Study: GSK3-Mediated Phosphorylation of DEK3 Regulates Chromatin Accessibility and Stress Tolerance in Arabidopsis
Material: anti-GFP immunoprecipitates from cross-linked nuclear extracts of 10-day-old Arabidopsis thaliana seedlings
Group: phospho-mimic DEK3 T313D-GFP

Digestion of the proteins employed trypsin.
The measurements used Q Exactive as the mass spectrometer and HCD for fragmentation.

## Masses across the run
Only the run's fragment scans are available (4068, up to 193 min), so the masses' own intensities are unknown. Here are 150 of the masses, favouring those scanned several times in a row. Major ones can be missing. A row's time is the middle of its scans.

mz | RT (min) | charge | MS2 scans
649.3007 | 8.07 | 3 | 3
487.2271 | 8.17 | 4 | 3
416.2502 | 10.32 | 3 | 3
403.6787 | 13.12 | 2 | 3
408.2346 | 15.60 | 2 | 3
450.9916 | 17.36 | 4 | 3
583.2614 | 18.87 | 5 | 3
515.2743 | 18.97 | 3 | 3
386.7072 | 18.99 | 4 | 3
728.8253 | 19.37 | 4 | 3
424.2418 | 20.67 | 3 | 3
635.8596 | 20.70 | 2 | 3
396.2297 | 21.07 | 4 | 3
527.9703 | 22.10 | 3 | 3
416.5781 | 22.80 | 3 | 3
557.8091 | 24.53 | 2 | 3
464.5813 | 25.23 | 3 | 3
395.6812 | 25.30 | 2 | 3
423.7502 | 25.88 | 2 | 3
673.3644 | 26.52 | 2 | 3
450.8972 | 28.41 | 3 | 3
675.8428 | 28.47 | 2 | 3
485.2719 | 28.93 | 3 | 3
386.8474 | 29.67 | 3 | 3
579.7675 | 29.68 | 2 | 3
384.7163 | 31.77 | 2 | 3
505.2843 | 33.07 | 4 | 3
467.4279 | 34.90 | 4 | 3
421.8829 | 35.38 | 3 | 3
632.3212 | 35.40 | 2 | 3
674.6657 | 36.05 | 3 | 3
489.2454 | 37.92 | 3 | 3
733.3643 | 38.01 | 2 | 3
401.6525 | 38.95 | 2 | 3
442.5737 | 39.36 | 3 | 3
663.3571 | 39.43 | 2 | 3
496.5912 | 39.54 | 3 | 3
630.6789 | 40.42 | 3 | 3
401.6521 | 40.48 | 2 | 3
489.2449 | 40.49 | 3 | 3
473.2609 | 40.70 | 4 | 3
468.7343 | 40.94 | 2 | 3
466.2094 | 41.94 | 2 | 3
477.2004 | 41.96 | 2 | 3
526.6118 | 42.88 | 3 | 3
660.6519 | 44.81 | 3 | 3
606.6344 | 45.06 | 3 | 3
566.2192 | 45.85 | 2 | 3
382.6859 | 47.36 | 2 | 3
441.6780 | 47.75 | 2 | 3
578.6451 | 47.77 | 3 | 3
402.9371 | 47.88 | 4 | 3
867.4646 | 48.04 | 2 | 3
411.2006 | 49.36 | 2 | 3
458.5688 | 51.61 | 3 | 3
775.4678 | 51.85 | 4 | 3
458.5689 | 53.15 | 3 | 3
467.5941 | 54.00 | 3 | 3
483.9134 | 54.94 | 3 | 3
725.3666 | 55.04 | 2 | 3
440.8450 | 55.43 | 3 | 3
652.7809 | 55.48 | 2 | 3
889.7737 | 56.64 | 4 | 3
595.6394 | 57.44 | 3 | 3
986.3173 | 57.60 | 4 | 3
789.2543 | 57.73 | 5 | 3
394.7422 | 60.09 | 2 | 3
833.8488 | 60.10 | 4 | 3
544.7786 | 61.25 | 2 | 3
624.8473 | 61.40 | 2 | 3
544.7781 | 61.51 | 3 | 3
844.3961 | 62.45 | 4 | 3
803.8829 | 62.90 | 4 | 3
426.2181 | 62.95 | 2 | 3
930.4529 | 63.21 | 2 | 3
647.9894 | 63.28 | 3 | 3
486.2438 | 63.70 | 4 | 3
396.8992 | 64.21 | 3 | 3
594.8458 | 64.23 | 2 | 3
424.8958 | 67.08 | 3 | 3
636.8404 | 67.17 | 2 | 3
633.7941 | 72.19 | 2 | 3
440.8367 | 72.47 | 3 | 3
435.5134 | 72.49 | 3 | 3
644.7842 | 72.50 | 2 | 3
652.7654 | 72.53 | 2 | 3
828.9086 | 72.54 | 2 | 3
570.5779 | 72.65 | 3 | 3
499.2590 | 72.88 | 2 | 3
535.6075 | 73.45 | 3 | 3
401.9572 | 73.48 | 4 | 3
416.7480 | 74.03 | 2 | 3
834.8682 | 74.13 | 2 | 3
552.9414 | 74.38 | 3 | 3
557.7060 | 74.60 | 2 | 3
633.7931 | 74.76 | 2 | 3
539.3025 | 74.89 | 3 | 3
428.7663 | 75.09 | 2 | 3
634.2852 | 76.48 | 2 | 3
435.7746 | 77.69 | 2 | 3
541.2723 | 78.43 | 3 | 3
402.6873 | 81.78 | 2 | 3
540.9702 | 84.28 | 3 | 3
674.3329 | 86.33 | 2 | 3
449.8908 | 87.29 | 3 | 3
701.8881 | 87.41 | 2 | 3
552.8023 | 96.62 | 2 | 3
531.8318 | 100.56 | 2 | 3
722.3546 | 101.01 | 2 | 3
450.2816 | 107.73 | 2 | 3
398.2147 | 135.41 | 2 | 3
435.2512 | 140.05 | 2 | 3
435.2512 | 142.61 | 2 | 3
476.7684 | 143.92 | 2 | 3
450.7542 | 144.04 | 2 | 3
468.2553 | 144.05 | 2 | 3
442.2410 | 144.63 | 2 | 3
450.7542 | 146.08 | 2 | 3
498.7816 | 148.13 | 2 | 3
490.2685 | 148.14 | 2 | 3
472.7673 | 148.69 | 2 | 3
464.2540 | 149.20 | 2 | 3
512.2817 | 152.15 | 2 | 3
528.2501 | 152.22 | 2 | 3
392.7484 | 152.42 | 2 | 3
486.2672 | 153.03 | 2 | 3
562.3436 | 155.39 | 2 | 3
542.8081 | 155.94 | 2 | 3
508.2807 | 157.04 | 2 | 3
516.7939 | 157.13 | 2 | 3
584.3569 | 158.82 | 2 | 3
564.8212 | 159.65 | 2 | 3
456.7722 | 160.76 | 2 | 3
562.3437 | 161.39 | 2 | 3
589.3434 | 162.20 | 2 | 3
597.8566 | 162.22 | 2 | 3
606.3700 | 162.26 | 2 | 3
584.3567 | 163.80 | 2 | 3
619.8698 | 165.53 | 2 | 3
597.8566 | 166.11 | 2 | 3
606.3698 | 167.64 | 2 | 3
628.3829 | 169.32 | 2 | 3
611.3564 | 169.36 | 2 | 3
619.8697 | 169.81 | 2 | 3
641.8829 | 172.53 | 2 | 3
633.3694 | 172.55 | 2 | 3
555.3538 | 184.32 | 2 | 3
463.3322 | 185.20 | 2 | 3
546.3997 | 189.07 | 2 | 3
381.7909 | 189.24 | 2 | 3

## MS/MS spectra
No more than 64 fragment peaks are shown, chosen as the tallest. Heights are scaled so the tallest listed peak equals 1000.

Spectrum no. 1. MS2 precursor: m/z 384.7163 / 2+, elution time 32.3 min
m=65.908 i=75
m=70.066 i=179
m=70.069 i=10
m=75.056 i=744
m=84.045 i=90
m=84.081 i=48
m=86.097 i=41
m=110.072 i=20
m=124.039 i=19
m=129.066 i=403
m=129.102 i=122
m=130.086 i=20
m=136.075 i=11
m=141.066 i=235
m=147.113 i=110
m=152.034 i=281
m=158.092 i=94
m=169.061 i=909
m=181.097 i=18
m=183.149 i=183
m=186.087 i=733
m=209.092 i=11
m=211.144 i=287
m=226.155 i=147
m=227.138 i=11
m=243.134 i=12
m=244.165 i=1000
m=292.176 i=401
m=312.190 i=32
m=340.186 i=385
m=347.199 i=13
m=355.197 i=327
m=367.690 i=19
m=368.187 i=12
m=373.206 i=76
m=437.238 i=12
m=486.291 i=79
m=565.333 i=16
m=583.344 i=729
Top candidate: GQPLEPK
Confidence in the match: 0.98
Other possibilities: none found
Peak labels: 147.11 [y1]; 244.17 [y2]; 373.21 [y3]; 486.29 [y4]; 583.34 [y5]; 292.18 [y5^2]; 186.09 [b2]; 129.10 [y1-18]; 130.09 [y1-17]; 226.16 [y2-18]; 227.14 [y2-17]; 355.20 [y3-18]; 565.33 [y5-18]; 347.20 [y6-18^2]; 169.06 [b2-17]; 158.09 [a2]; 183.15 [int(PL-28)]; 211.14 [int(PL)]; 243.13 [int(LE)]; 340.19 [int(PLE)]; 437.24 [int(PLEP)]; 70.07 [imm(P)]; 84.05 [imm(E-18)]; 84.08 [imm(K-17)]; 86.10 [imm(L/I)]

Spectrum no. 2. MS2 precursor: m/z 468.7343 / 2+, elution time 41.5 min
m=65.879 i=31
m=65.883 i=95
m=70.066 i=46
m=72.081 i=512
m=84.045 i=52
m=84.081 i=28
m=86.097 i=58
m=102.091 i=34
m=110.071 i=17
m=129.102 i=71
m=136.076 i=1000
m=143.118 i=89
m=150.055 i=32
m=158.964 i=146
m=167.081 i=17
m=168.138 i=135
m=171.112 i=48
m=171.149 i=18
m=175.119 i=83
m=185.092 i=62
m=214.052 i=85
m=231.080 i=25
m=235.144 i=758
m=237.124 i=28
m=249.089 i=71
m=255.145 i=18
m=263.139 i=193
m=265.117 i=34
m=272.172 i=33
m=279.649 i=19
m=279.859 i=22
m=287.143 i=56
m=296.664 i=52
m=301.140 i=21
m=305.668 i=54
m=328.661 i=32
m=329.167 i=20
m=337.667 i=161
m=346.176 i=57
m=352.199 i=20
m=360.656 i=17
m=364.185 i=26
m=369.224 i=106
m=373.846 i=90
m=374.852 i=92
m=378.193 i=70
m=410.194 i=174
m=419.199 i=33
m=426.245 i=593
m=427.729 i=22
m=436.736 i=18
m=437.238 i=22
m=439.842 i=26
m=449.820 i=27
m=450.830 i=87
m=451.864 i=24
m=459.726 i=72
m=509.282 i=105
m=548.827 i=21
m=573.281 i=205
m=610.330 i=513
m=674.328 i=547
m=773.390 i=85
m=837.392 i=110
Top candidate: VYTM(ox)GPPR
Confidence in the match: 0.99
Other possibilities: none found
Peak labels: 175.12 [y1]; 272.17 [y2]; 369.22 [y3]; 426.25 [y4]; 573.28 [y5]; 287.14 [y5^2]; 674.33 [y6]; 337.67 [y6^2]; 837.39 [y7]; 419.20 [y7^2]; 263.14 [b2]; 364.19 [b3]; 255.15 [y2-17]; 352.20 [y3-17]; 509.28 [y5-64]; 610.33 [y6-64]; 305.67 [y6-64^2]; 328.66 [y6-18^2]; 773.39 [y7-64]; 410.19 [y7-18^2]; 346.18 [b3-18]; 235.14 [a2]; 436.74 [p-64^2]; 459.73 [p-18^2]; 231.08 [int(TM(ox)-18)]; 237.12 [int(YT-28)]; 249.09 [int(TM(ox))]; 265.12 [int(YT)]; 70.07 [imm(P)]; 72.08 [imm(V)]; 136.08 [imm(Y)]

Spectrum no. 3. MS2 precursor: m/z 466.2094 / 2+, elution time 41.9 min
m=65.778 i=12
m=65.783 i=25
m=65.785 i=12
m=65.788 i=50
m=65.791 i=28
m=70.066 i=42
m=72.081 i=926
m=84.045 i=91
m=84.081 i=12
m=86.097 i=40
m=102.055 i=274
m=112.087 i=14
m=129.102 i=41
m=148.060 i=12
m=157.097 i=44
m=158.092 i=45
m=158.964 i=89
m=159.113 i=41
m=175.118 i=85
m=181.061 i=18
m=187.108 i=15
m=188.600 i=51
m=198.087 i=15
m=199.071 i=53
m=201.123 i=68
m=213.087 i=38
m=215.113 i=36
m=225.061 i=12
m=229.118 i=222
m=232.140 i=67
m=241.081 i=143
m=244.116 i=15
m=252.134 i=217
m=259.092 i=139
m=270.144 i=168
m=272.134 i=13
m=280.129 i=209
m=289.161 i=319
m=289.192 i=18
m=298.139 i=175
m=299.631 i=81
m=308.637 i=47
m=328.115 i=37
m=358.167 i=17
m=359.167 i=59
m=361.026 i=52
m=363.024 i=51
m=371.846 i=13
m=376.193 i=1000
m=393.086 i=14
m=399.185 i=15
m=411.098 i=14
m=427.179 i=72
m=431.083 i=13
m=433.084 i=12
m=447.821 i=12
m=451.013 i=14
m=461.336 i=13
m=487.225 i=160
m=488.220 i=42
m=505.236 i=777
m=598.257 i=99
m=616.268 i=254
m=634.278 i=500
Top candidate: (pyro)-QSVEESGGR
Confidence in the match: 0.99
Other possibilities: none found
Peak labels: 175.12 [y1]; 232.14 [y2]; 289.16 [y3]; 376.19 [y4]; 188.60 [y4^2]; 505.24 [y5]; 634.28 [y6]; 199.07 [b2]; 298.14 [b3]; 427.18 [b4]; 158.09 [y1-17]; 215.11 [y2-17]; 272.13 [y3-17]; 359.17 [y4-17]; 487.23 [y5-18]; 244.12 [y5-18^2]; 616.27 [y6-18]; 308.64 [y6-18^2]; 358.17 [y7-18^2]; 181.06 [b2-18]; 280.13 [b3-18]; 84.05 [a1]; 270.14 [a3]; 399.19 [a4]; 159.11 [int(SV-28)]; 187.11 [int(SV)]; 201.12 [int(VE-28)]; 229.12 [int(VE)]; 241.08 [int(EE-18)]; 259.09 [int(EE)]; 72.08 [imm(V)]; 102.06 [imm(E)]; 112.09 [imm(R-17)]

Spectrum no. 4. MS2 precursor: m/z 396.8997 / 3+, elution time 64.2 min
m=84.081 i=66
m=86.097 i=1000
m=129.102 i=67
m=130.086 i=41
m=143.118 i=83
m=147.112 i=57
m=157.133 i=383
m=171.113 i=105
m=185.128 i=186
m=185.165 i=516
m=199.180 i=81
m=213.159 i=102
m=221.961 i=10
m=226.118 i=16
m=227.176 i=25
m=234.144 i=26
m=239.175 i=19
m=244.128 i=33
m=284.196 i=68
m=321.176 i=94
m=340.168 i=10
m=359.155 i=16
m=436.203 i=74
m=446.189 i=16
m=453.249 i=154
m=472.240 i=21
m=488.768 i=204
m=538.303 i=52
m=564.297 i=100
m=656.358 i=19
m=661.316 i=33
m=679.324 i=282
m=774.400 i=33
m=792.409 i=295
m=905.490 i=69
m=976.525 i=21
Top candidate: LVALIDKDSSK
Confidence in the match: 0.99
Other possibilities: none found
Peak labels: 147.11 [y1]; 234.14 [y2]; 321.18 [y3]; 436.20 [y4]; 564.30 [y5]; 679.32 [y6]; 340.17 [y6^2]; 792.41 [y7]; 905.49 [y8]; 453.25 [y8^2]; 976.53 [y9]; 488.77 [y9^2]; 538.30 [y10^2]; 213.16 [b2]; 284.20 [b3]; 129.10 [y1-18]; 130.09 [y1-17]; 661.32 [y6-18]; 774.40 [y7-18]; 185.17 [a2]; 143.12 [int(VA-28)]; 157.13 [int(AL-28)]; 171.11 [int(VA)]; 185.13 [int(AL)]; 199.18 [int(LI-28)]; 227.18 [int(LI)]; 244.13 [int(DK)]; 359.16 [int(DKD)]; 446.19 [int(DKDS)]; 472.24 [int(IDKD)]; 84.08 [imm(K-17)]; 86.10 [imm(L/I)]

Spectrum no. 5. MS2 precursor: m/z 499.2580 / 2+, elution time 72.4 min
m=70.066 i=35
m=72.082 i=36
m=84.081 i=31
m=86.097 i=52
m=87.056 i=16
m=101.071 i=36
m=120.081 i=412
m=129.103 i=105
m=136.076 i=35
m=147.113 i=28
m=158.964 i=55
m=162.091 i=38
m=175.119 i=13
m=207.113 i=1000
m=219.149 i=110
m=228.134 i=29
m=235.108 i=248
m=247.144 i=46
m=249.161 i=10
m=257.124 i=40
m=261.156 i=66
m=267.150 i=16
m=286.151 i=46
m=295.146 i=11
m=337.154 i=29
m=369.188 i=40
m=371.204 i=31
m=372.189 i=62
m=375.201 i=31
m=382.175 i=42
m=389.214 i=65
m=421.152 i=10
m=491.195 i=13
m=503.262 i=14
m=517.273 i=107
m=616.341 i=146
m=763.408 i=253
Top candidate: SFFVQQNK
Confidence in the match: 0.99
Other possibilities: none found
Peak labels: 147.11 [y1]; 261.16 [y2]; 389.21 [y3]; 517.27 [y4]; 616.34 [y5]; 763.41 [y6]; 235.11 [b2]; 382.18 [b3]; 129.10 [y1-18]; 371.20 [y3-18]; 372.19 [y3-17]; 207.11 [a2]; 219.15 [int(FV-28)]; 228.13 [int(VQ)]; 247.14 [int(FV)]; 257.12 [int(QQ)]; 267.15 [int(FF-28)]; 295.15 [int(FF)]; 375.20 [int(FVQ)]; 503.26 [int(FVQQ)]; 72.08 [imm(V)]; 84.08 [imm(K-17)]; 87.06 [imm(N)]; 101.07 [imm(Q)]; 120.08 [imm(F)]

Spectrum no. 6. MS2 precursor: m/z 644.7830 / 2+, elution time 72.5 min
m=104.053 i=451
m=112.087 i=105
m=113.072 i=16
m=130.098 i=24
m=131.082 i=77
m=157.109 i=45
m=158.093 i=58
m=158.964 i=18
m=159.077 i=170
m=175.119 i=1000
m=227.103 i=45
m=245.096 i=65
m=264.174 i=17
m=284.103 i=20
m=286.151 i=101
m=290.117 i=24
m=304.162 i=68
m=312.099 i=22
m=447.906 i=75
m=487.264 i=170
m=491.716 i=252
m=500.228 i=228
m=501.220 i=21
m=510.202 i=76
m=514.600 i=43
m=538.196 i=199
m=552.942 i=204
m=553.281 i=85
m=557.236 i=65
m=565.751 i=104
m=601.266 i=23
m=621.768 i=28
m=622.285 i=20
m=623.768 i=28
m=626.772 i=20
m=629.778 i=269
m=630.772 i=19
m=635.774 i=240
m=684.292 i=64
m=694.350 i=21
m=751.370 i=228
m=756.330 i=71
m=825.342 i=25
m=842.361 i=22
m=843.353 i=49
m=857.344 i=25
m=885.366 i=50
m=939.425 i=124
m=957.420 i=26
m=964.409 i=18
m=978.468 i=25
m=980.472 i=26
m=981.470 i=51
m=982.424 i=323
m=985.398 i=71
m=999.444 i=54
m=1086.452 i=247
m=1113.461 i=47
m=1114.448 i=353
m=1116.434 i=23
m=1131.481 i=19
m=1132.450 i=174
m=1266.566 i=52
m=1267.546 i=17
Top candidate: SAMPEGYVQER plus a sodium ion in place of a proton (+21.982 Da), site not determined
Confidence in the match: 0.90
Other possibilities: none found
Peak labels: 175.12 [y1]; 304.16 [y2]; 694.35 [y5]; 751.37 [y6]; 999.44 [y8]; 500.23 [y8^2]; 565.75 [y9^2]; 601.27 [y10^2]; 159.08 [b2]; 290.12 [b3]; 538.20 [b5]; 857.34 [b8]; 985.40 [b9]; 1114.45 [b10]; 157.11 [y1-18]; 158.09 [y1-17]; 286.15 [y2-18]; 885.37 [y7-17]; 982.42 [y8-17]; 491.72 [y8-17^2]; 1113.46 [y9-17]; 557.24 [y9-17^2]; 131.08 [a2]; 510.20 [a5]; 1086.45 [a10]; 635.77 [p-18^2]; 104.05 [imm(M)]; 112.09 [imm(R-17)]

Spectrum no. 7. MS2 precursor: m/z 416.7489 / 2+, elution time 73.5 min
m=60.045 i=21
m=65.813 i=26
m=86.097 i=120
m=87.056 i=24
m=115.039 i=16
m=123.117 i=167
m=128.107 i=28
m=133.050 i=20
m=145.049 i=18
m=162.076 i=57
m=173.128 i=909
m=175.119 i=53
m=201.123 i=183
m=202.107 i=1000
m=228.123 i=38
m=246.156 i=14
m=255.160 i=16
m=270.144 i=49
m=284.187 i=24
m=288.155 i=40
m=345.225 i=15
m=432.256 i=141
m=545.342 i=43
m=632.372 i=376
Top candidate: SISISVAR
Confidence in the match: 0.99
Other possibilities: none found
Peak labels: 175.12 [y1]; 246.16 [y2]; 345.23 [y3]; 432.26 [y4]; 545.34 [y5]; 632.37 [y6]; 201.12 [b2]; 288.16 [b3]; 270.14 [b3-18]; 60.05 [a1]; 173.13 [a2]; 86.10 [imm(L/I)]

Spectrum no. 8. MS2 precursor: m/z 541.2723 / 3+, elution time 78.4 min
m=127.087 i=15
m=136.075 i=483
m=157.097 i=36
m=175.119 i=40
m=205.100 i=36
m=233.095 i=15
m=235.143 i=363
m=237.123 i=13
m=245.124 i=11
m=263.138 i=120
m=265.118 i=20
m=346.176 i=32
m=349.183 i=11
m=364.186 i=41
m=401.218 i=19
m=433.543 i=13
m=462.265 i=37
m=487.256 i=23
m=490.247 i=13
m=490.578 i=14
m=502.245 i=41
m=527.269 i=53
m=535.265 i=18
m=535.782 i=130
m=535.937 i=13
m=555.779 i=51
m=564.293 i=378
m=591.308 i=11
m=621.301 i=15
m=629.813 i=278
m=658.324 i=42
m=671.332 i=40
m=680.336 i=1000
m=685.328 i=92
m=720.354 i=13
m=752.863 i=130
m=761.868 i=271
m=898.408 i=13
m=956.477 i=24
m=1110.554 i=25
Compared with scan 2, this peptide measures about 685.34 Da heavier. Recurring here: scan 2's b2, b3 and y1. Moved by the same mass, divided by the ion's charge: that scan's y5^2 to 629.81 (y11^2 here), y6^2 to 680.34 (y12^2 here), y7^2 to 761.87 (y13^2 here).
Top candidate: VYTMGPPREELSSR
Confidence in the match: 0.99
Other possibilities: none found
Peak labels: 175.12 [y1]; 349.18 [y3]; 462.27 [y4]; 591.31 [y5]; 720.35 [y6]; 487.26 [y8^2]; 535.78 [y9^2]; 564.29 [y10^2]; 629.81 [y11^2]; 680.34 [y12^2]; 761.87 [y13^2]; 263.14 [b2]; 364.19 [b3]; 956.48 [y8-17]; 527.27 [y9-17^2]; 1110.55 [y10-17]; 555.78 [y10-17^2]; 621.30 [y11-17^2]; 671.33 [y12-18^2]; 752.86 [y13-18^2]; 346.18 [b3-18]; 235.14 [a2]; 535.27 [p-18^3]; 205.10 [int(TM-28)]; 233.10 [int(TM)]; 237.12 [int(YT-28)]; 265.12 [int(YT)]; 136.08 [imm(Y)]

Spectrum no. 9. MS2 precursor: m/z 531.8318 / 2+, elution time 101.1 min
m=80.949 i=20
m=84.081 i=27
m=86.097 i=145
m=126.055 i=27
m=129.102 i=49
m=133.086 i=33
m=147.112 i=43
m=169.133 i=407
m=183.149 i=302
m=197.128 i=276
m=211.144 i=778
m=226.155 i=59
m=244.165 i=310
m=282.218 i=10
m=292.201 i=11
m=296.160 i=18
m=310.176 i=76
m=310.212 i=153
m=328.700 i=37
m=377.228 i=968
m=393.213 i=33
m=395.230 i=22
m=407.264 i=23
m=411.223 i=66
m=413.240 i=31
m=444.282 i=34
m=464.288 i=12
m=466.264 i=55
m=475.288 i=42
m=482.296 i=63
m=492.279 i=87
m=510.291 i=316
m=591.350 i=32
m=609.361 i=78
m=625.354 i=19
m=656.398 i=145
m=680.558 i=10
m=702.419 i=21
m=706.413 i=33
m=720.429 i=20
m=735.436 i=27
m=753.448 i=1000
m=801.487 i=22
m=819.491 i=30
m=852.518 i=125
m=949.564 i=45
Top candidate: LPVPP(ox)VTVPK
Confidence in the match: 0.75
Other possibilities: none found
Peak labels: 147.11 [y1]; 244.17 [y2]; 444.28 [y4]; 656.40 [y6]; 328.70 [y6^2]; 753.45 [y7]; 377.23 [y7^2]; 852.52 [y8]; 949.56 [y9]; 475.29 [y9^2]; 211.14 [b2]; 310.21 [b3]; 407.26 [b4]; 720.43 [b7]; 819.49 [b8]; 129.10 [y1-18]; 226.16 [y2-18]; 735.44 [y7-18]; 292.20 [b3-18]; 702.42 [b7-18]; 801.49 [b8-18]; 183.15 [a2]; 282.22 [a3]; 169.13 [int(PV-28)]; 197.13 [int(PV)]; 310.18 [int(VPP(ox))]; 411.22 [int(PP(ox)VT)]; 413.24 [int(P(ox)VTV)]; 510.29 [int(PP(ox)VTV)]; 84.08 [imm(K-17)]; 86.10 [imm(L/I)]

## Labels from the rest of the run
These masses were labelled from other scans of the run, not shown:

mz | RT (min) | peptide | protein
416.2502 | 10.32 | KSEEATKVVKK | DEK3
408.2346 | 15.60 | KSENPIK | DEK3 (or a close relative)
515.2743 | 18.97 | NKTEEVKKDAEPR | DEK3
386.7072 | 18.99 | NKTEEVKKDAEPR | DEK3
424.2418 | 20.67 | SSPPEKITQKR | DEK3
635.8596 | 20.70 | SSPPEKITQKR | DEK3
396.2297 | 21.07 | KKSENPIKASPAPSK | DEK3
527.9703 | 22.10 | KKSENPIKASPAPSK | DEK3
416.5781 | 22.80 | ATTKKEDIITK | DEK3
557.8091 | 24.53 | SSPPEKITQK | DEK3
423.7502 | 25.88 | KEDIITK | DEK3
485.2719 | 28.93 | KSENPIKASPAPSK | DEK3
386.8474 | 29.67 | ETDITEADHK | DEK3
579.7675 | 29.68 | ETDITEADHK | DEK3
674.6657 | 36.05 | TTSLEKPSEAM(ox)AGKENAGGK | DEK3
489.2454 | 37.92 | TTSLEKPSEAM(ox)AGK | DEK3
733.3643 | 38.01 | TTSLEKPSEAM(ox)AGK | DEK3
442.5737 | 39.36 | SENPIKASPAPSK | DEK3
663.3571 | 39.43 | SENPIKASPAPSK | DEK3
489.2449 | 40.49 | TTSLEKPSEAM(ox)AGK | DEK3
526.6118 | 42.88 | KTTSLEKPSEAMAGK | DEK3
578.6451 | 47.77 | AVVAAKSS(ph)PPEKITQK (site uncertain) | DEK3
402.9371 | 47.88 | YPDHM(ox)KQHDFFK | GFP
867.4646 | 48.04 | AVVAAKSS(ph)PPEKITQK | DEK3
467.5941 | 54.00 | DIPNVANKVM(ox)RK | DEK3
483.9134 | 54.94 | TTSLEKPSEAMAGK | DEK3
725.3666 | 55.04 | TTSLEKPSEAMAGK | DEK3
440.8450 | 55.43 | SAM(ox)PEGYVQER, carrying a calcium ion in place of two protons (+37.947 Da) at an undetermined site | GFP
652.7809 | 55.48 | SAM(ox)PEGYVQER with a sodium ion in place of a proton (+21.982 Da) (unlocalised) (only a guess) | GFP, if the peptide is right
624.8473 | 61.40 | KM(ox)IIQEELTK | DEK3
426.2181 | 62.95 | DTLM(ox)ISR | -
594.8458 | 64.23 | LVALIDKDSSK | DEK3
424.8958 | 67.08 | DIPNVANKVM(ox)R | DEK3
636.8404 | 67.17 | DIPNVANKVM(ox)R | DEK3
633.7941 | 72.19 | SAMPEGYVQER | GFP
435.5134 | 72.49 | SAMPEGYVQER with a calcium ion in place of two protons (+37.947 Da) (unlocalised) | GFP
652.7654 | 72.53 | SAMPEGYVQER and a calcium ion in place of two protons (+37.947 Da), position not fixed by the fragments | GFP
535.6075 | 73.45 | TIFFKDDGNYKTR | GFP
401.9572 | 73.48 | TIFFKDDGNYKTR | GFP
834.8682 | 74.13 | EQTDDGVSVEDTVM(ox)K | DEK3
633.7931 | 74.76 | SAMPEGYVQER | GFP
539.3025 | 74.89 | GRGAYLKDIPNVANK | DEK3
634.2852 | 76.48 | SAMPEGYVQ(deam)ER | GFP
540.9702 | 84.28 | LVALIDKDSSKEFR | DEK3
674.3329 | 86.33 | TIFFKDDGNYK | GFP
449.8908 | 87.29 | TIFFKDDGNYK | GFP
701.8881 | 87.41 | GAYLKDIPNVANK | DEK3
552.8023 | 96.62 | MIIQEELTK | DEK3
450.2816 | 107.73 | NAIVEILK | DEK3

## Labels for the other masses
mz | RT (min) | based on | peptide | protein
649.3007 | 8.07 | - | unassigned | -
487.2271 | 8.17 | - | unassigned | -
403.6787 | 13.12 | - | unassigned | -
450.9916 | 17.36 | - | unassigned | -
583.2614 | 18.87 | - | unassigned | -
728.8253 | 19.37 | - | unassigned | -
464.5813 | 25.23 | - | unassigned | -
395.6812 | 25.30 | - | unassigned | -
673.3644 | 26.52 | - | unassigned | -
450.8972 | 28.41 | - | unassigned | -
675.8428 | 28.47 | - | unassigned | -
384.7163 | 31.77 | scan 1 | GQPLEPK | -
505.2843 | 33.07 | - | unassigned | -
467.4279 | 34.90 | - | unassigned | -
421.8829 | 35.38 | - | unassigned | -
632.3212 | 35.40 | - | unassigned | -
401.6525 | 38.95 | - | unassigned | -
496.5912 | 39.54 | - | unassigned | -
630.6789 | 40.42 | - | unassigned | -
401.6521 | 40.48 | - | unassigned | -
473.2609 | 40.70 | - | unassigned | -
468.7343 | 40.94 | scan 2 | VYTM(ox)GPPR | -
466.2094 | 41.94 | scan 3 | (pyro)-QSVEESGGR | -
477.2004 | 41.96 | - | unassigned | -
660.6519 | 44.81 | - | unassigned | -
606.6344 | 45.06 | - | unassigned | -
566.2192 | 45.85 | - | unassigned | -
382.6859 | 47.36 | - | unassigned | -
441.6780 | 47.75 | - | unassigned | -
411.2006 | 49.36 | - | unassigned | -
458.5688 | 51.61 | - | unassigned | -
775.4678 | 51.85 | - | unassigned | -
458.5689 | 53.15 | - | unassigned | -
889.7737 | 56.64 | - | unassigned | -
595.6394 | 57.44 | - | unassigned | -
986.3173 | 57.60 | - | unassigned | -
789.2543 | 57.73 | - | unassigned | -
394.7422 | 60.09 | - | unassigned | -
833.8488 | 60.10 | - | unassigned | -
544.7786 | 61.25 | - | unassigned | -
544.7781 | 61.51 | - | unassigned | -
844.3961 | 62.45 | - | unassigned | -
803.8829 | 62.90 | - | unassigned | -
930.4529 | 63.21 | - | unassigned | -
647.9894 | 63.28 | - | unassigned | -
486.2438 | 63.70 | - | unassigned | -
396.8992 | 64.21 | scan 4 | LVALIDKDSSK | DEK3
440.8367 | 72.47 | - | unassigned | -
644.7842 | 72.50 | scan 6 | SAMPEGYVQER with a sodium ion in place of a proton (+21.982 Da) (unlocalised) | GFP
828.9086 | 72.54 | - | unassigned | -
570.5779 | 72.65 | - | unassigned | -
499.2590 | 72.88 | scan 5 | SFFVQQNK | rpl32
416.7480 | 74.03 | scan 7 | SISISVAR | -
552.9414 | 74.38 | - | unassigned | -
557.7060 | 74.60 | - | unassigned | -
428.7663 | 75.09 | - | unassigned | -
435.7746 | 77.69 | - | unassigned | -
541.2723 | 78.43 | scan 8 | VYTMGPPREELSSR | -
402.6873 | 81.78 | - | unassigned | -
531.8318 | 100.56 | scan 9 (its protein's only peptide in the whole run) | LPVPP(ox)VTVPK (uncertain) | Bifunctional inhibitor/plant lipid transfer protein/seed storage helical domain-containing protein (A0A654ESF6), if the peptide is right (rests on one peptide)
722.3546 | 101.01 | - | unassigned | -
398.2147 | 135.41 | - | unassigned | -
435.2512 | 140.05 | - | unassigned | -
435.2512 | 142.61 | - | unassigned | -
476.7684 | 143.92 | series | probably an ethoxylated polymer, one of a series 44.026 Da apart in neutral mass | -
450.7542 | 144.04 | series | probably an ethoxylated polymer, one of a series 44.026 Da apart in neutral mass | -
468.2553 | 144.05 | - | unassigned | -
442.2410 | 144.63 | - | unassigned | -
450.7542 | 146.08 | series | probably an ethoxylated polymer, one of a series 44.026 Da apart in neutral mass | -
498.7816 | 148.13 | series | probably an ethoxylated polymer, one of a series 44.026 Da apart in neutral mass | -
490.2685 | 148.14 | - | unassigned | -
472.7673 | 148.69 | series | probably an ethoxylated polymer, one of a series 44.026 Da apart in neutral mass | -
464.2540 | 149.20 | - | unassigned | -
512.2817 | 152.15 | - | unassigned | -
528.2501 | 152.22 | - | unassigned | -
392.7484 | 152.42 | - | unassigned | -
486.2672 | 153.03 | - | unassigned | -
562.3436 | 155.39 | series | probably an ethoxylated polymer, one of a series 44.026 Da apart in neutral mass | -
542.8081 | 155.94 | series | probably an ethoxylated polymer, one of a series 44.026 Da apart in neutral mass | -
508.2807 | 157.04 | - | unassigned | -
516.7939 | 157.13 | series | probably an ethoxylated polymer, one of a series 44.026 Da apart in neutral mass | -
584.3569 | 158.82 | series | probably an ethoxylated polymer, one of a series 44.026 Da apart in neutral mass | -
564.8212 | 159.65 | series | probably an ethoxylated polymer, one of a series 44.026 Da apart in neutral mass | -
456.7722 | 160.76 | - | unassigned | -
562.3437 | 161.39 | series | probably an ethoxylated polymer, one of a series 44.026 Da apart in neutral mass | -
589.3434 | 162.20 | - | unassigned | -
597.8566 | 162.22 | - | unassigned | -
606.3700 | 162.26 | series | probably an ethoxylated polymer, one of a series 44.026 Da apart in neutral mass | -
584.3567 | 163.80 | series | probably an ethoxylated polymer, one of a series 44.026 Da apart in neutral mass | -
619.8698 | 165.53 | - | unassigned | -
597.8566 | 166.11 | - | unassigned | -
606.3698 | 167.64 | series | probably an ethoxylated polymer, one of a series 44.026 Da apart in neutral mass | -
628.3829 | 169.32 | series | probably an ethoxylated polymer, one of a series 44.026 Da apart in neutral mass | -
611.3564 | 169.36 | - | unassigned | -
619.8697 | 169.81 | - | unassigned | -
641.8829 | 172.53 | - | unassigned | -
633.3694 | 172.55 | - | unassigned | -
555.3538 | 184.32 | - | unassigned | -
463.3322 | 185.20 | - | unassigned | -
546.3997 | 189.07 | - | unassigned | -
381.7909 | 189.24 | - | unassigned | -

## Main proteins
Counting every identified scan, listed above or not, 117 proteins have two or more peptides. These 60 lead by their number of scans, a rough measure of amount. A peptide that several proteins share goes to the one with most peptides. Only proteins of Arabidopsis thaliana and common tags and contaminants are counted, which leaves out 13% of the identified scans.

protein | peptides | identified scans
DEK domain-containing chromatin-associated protein 3 (DEK3, Q9SUA1) | 148 | 470
Green fluorescent protein (GFP, P42212, Aequorea victoria) | 14 | 120
Nucleolin 1 (NUCL1, Q9FVQ1) | 19 | 21
Large ribosomal subunit protein uL24z (RPL26A, P51414) | 14 | 21
Putative DNA-binding protein At1g48610 (At1g48610, Q94AD1) | 13 | 18
Ubiquitin-ribosomal protein eS31y fusion protein (RPS27AB, P59232) (or a close relative) | 5 | 18
Glycine-rich protein 3 (GRP3, Q9SL15) | 2 | 18
Sister chromatid cohesion protein PDS5 homolog A (PDS5A, B6EUB3) | 15 | 17
Large ribosomal subunit protein uL29z (RPL35A, Q9SF53) | 13 | 16
Large ribosomal subunit protein uL3z (ARP1, P17094) | 11 | 16
Histone H2B.6 (H2B, O23629) | 9 | 16
Small ribosomal subunit protein eS6y (RPS6B, P51430) | 13 | 15
Large ribosomal subunit protein uL4z (RPL4A, Q9SF40) | 10 | 15
Trypsin (P00761, Sus scrofa), a common contaminant | 3 | 15
Histone H1.2 (At2g30620, P26569) | 12 | 14
Small ribosomal subunit protein uS17z (RPS11A, P16181) | 10 | 14
Small ribosomal subunit protein eS8z (RPS8A, Q93VG5) | 10 | 13
Large ribosomal subunit protein uL23y (RPL23AB, Q9M3C3) | 9 | 13
Large ribosomal subunit protein eL13z (RPL13B, P41127) | 10 | 12
Immunoglobulin G-binding protein A (spa, P38507, Staphylococcus aureus), a common contaminant | 10 | 12
Cytochrome c (CYCS, P62894, Bos taurus), a common contaminant | 7 | 12
Small ribosomal subunit protein uS11z (RPS14A, Q9SIH0) | 8 | 11
Large ribosomal subunit protein eL36x (RPL36C, Q9LZ57) | 8 | 11
Large ribosomal subunit protein uL2z (RPL8A, P46286) | 7 | 11
Large ribosomal subunit protein eL6y (RPL6B, Q9C9C6) (or a close relative) | 10 | 10
Large ribosomal subunit protein eL37y (RPL37B, Q43292) | 7 | 10
Large ribosomal subunit protein uL18z (RPL5A, Q8LBI1) (or a close relative) | 8 | 9
Large ribosomal subunit protein eL19x (RPL19A, Q9SRX2) | 8 | 9
Large ribosomal subunit protein eL15z (RPL15A, O23515) (or a close relative) | 6 | 9
Large ribosomal subunit protein eL20y (RPL18AB, P51418) | 6 | 9
Large ribosomal subunit protein uL16z (RPL10A, Q93VT9) | 5 | 8
Small ribosomal subunit protein eS30z/eS30y/eS30x (RPS30A, P49689) | 5 | 8
Large ribosomal subunit protein eL24y (RPL24B, P38666) | 7 | 7
Large ribosomal subunit protein eL42z/eL42y (RPL36AA, O23290) | 6 | 7
Histone H4 (At1g07660, P59259) | 5 | 7
Glycine-rich protein 3 short isoform (GRP3S, Q9ZSJ6) | 4 | 7
Non-specific lipid-transfer protein 5 (LTP5, Q9XFS7) | 4 | 7
Large ribosomal subunit protein uL15c (RPL15, P25873) | 6 | 6
Large ribosomal subunit protein bL28c (RPL28, O22795) | 6 | 6
Small ribosomal subunit protein uS12y (RPS23B, P49201) | 6 | 6
Large ribosomal subunit protein eL34y (RPL34B, Q9FE65) | 6 | 6
Large ribosomal subunit protein eL8z (RPL7AA, P49692) | 5 | 6
Large ribosomal subunit protein uL2cz/uL2cy (rpl2-A, P56791) | 5 | 6
DEK domain-containing chromatin-associated protein 2 (DEK2, Q84JB7) | 5 | 6
Small ribosomal subunit protein eS6z (RPS6A, O48549) | 5 | 6
Large ribosomal subunit protein eL32y (RPL32B, Q9FHG2) | 4 | 6
Histone H3.3 (HTR4, P59169) (or a close relative) | 4 | 6
Large ribosomal subunit protein eL39z/eL39x (RPL39A, P51424) | 4 | 6
Large ribosomal subunit protein eL8y (RPL7AB, Q9LZH9) | 3 | 6
Histone H1.1 (At1g06760, P26568) | 5 | 5
Small ribosomal subunit protein uS4z (RPS9B, Q9LXG1) | 5 | 5
Elongation factor 1-alpha 1 (A1, P0DH99) | 4 | 5
Large ribosomal subunit protein uL3c (RPL3A, Q9SKX4) | 4 | 5
Small ribosomal subunit protein uS14z/uS14y/uS14x (RPS29A, Q680P8) | 4 | 5
Small ribosomal subunit protein uS4c (rps4, P56799) | 4 | 5
Large ribosomal subunit protein eL33w (RPL35AA, Q9LMK0) (or a close relative) | 4 | 5
Large ribosomal subunit protein eL43y (RPL37AC, Q8RXU5) | 4 | 5
Small ribosomal subunit protein uS15z (RPS13A, P59223) | 3 | 5
Large ribosomal subunit protein bL32c (rpl32, P61847) | 3 | 5
Small ribosomal subunit protein uS7cz/uS7cy (rps7-A, P61841) | 4 | 4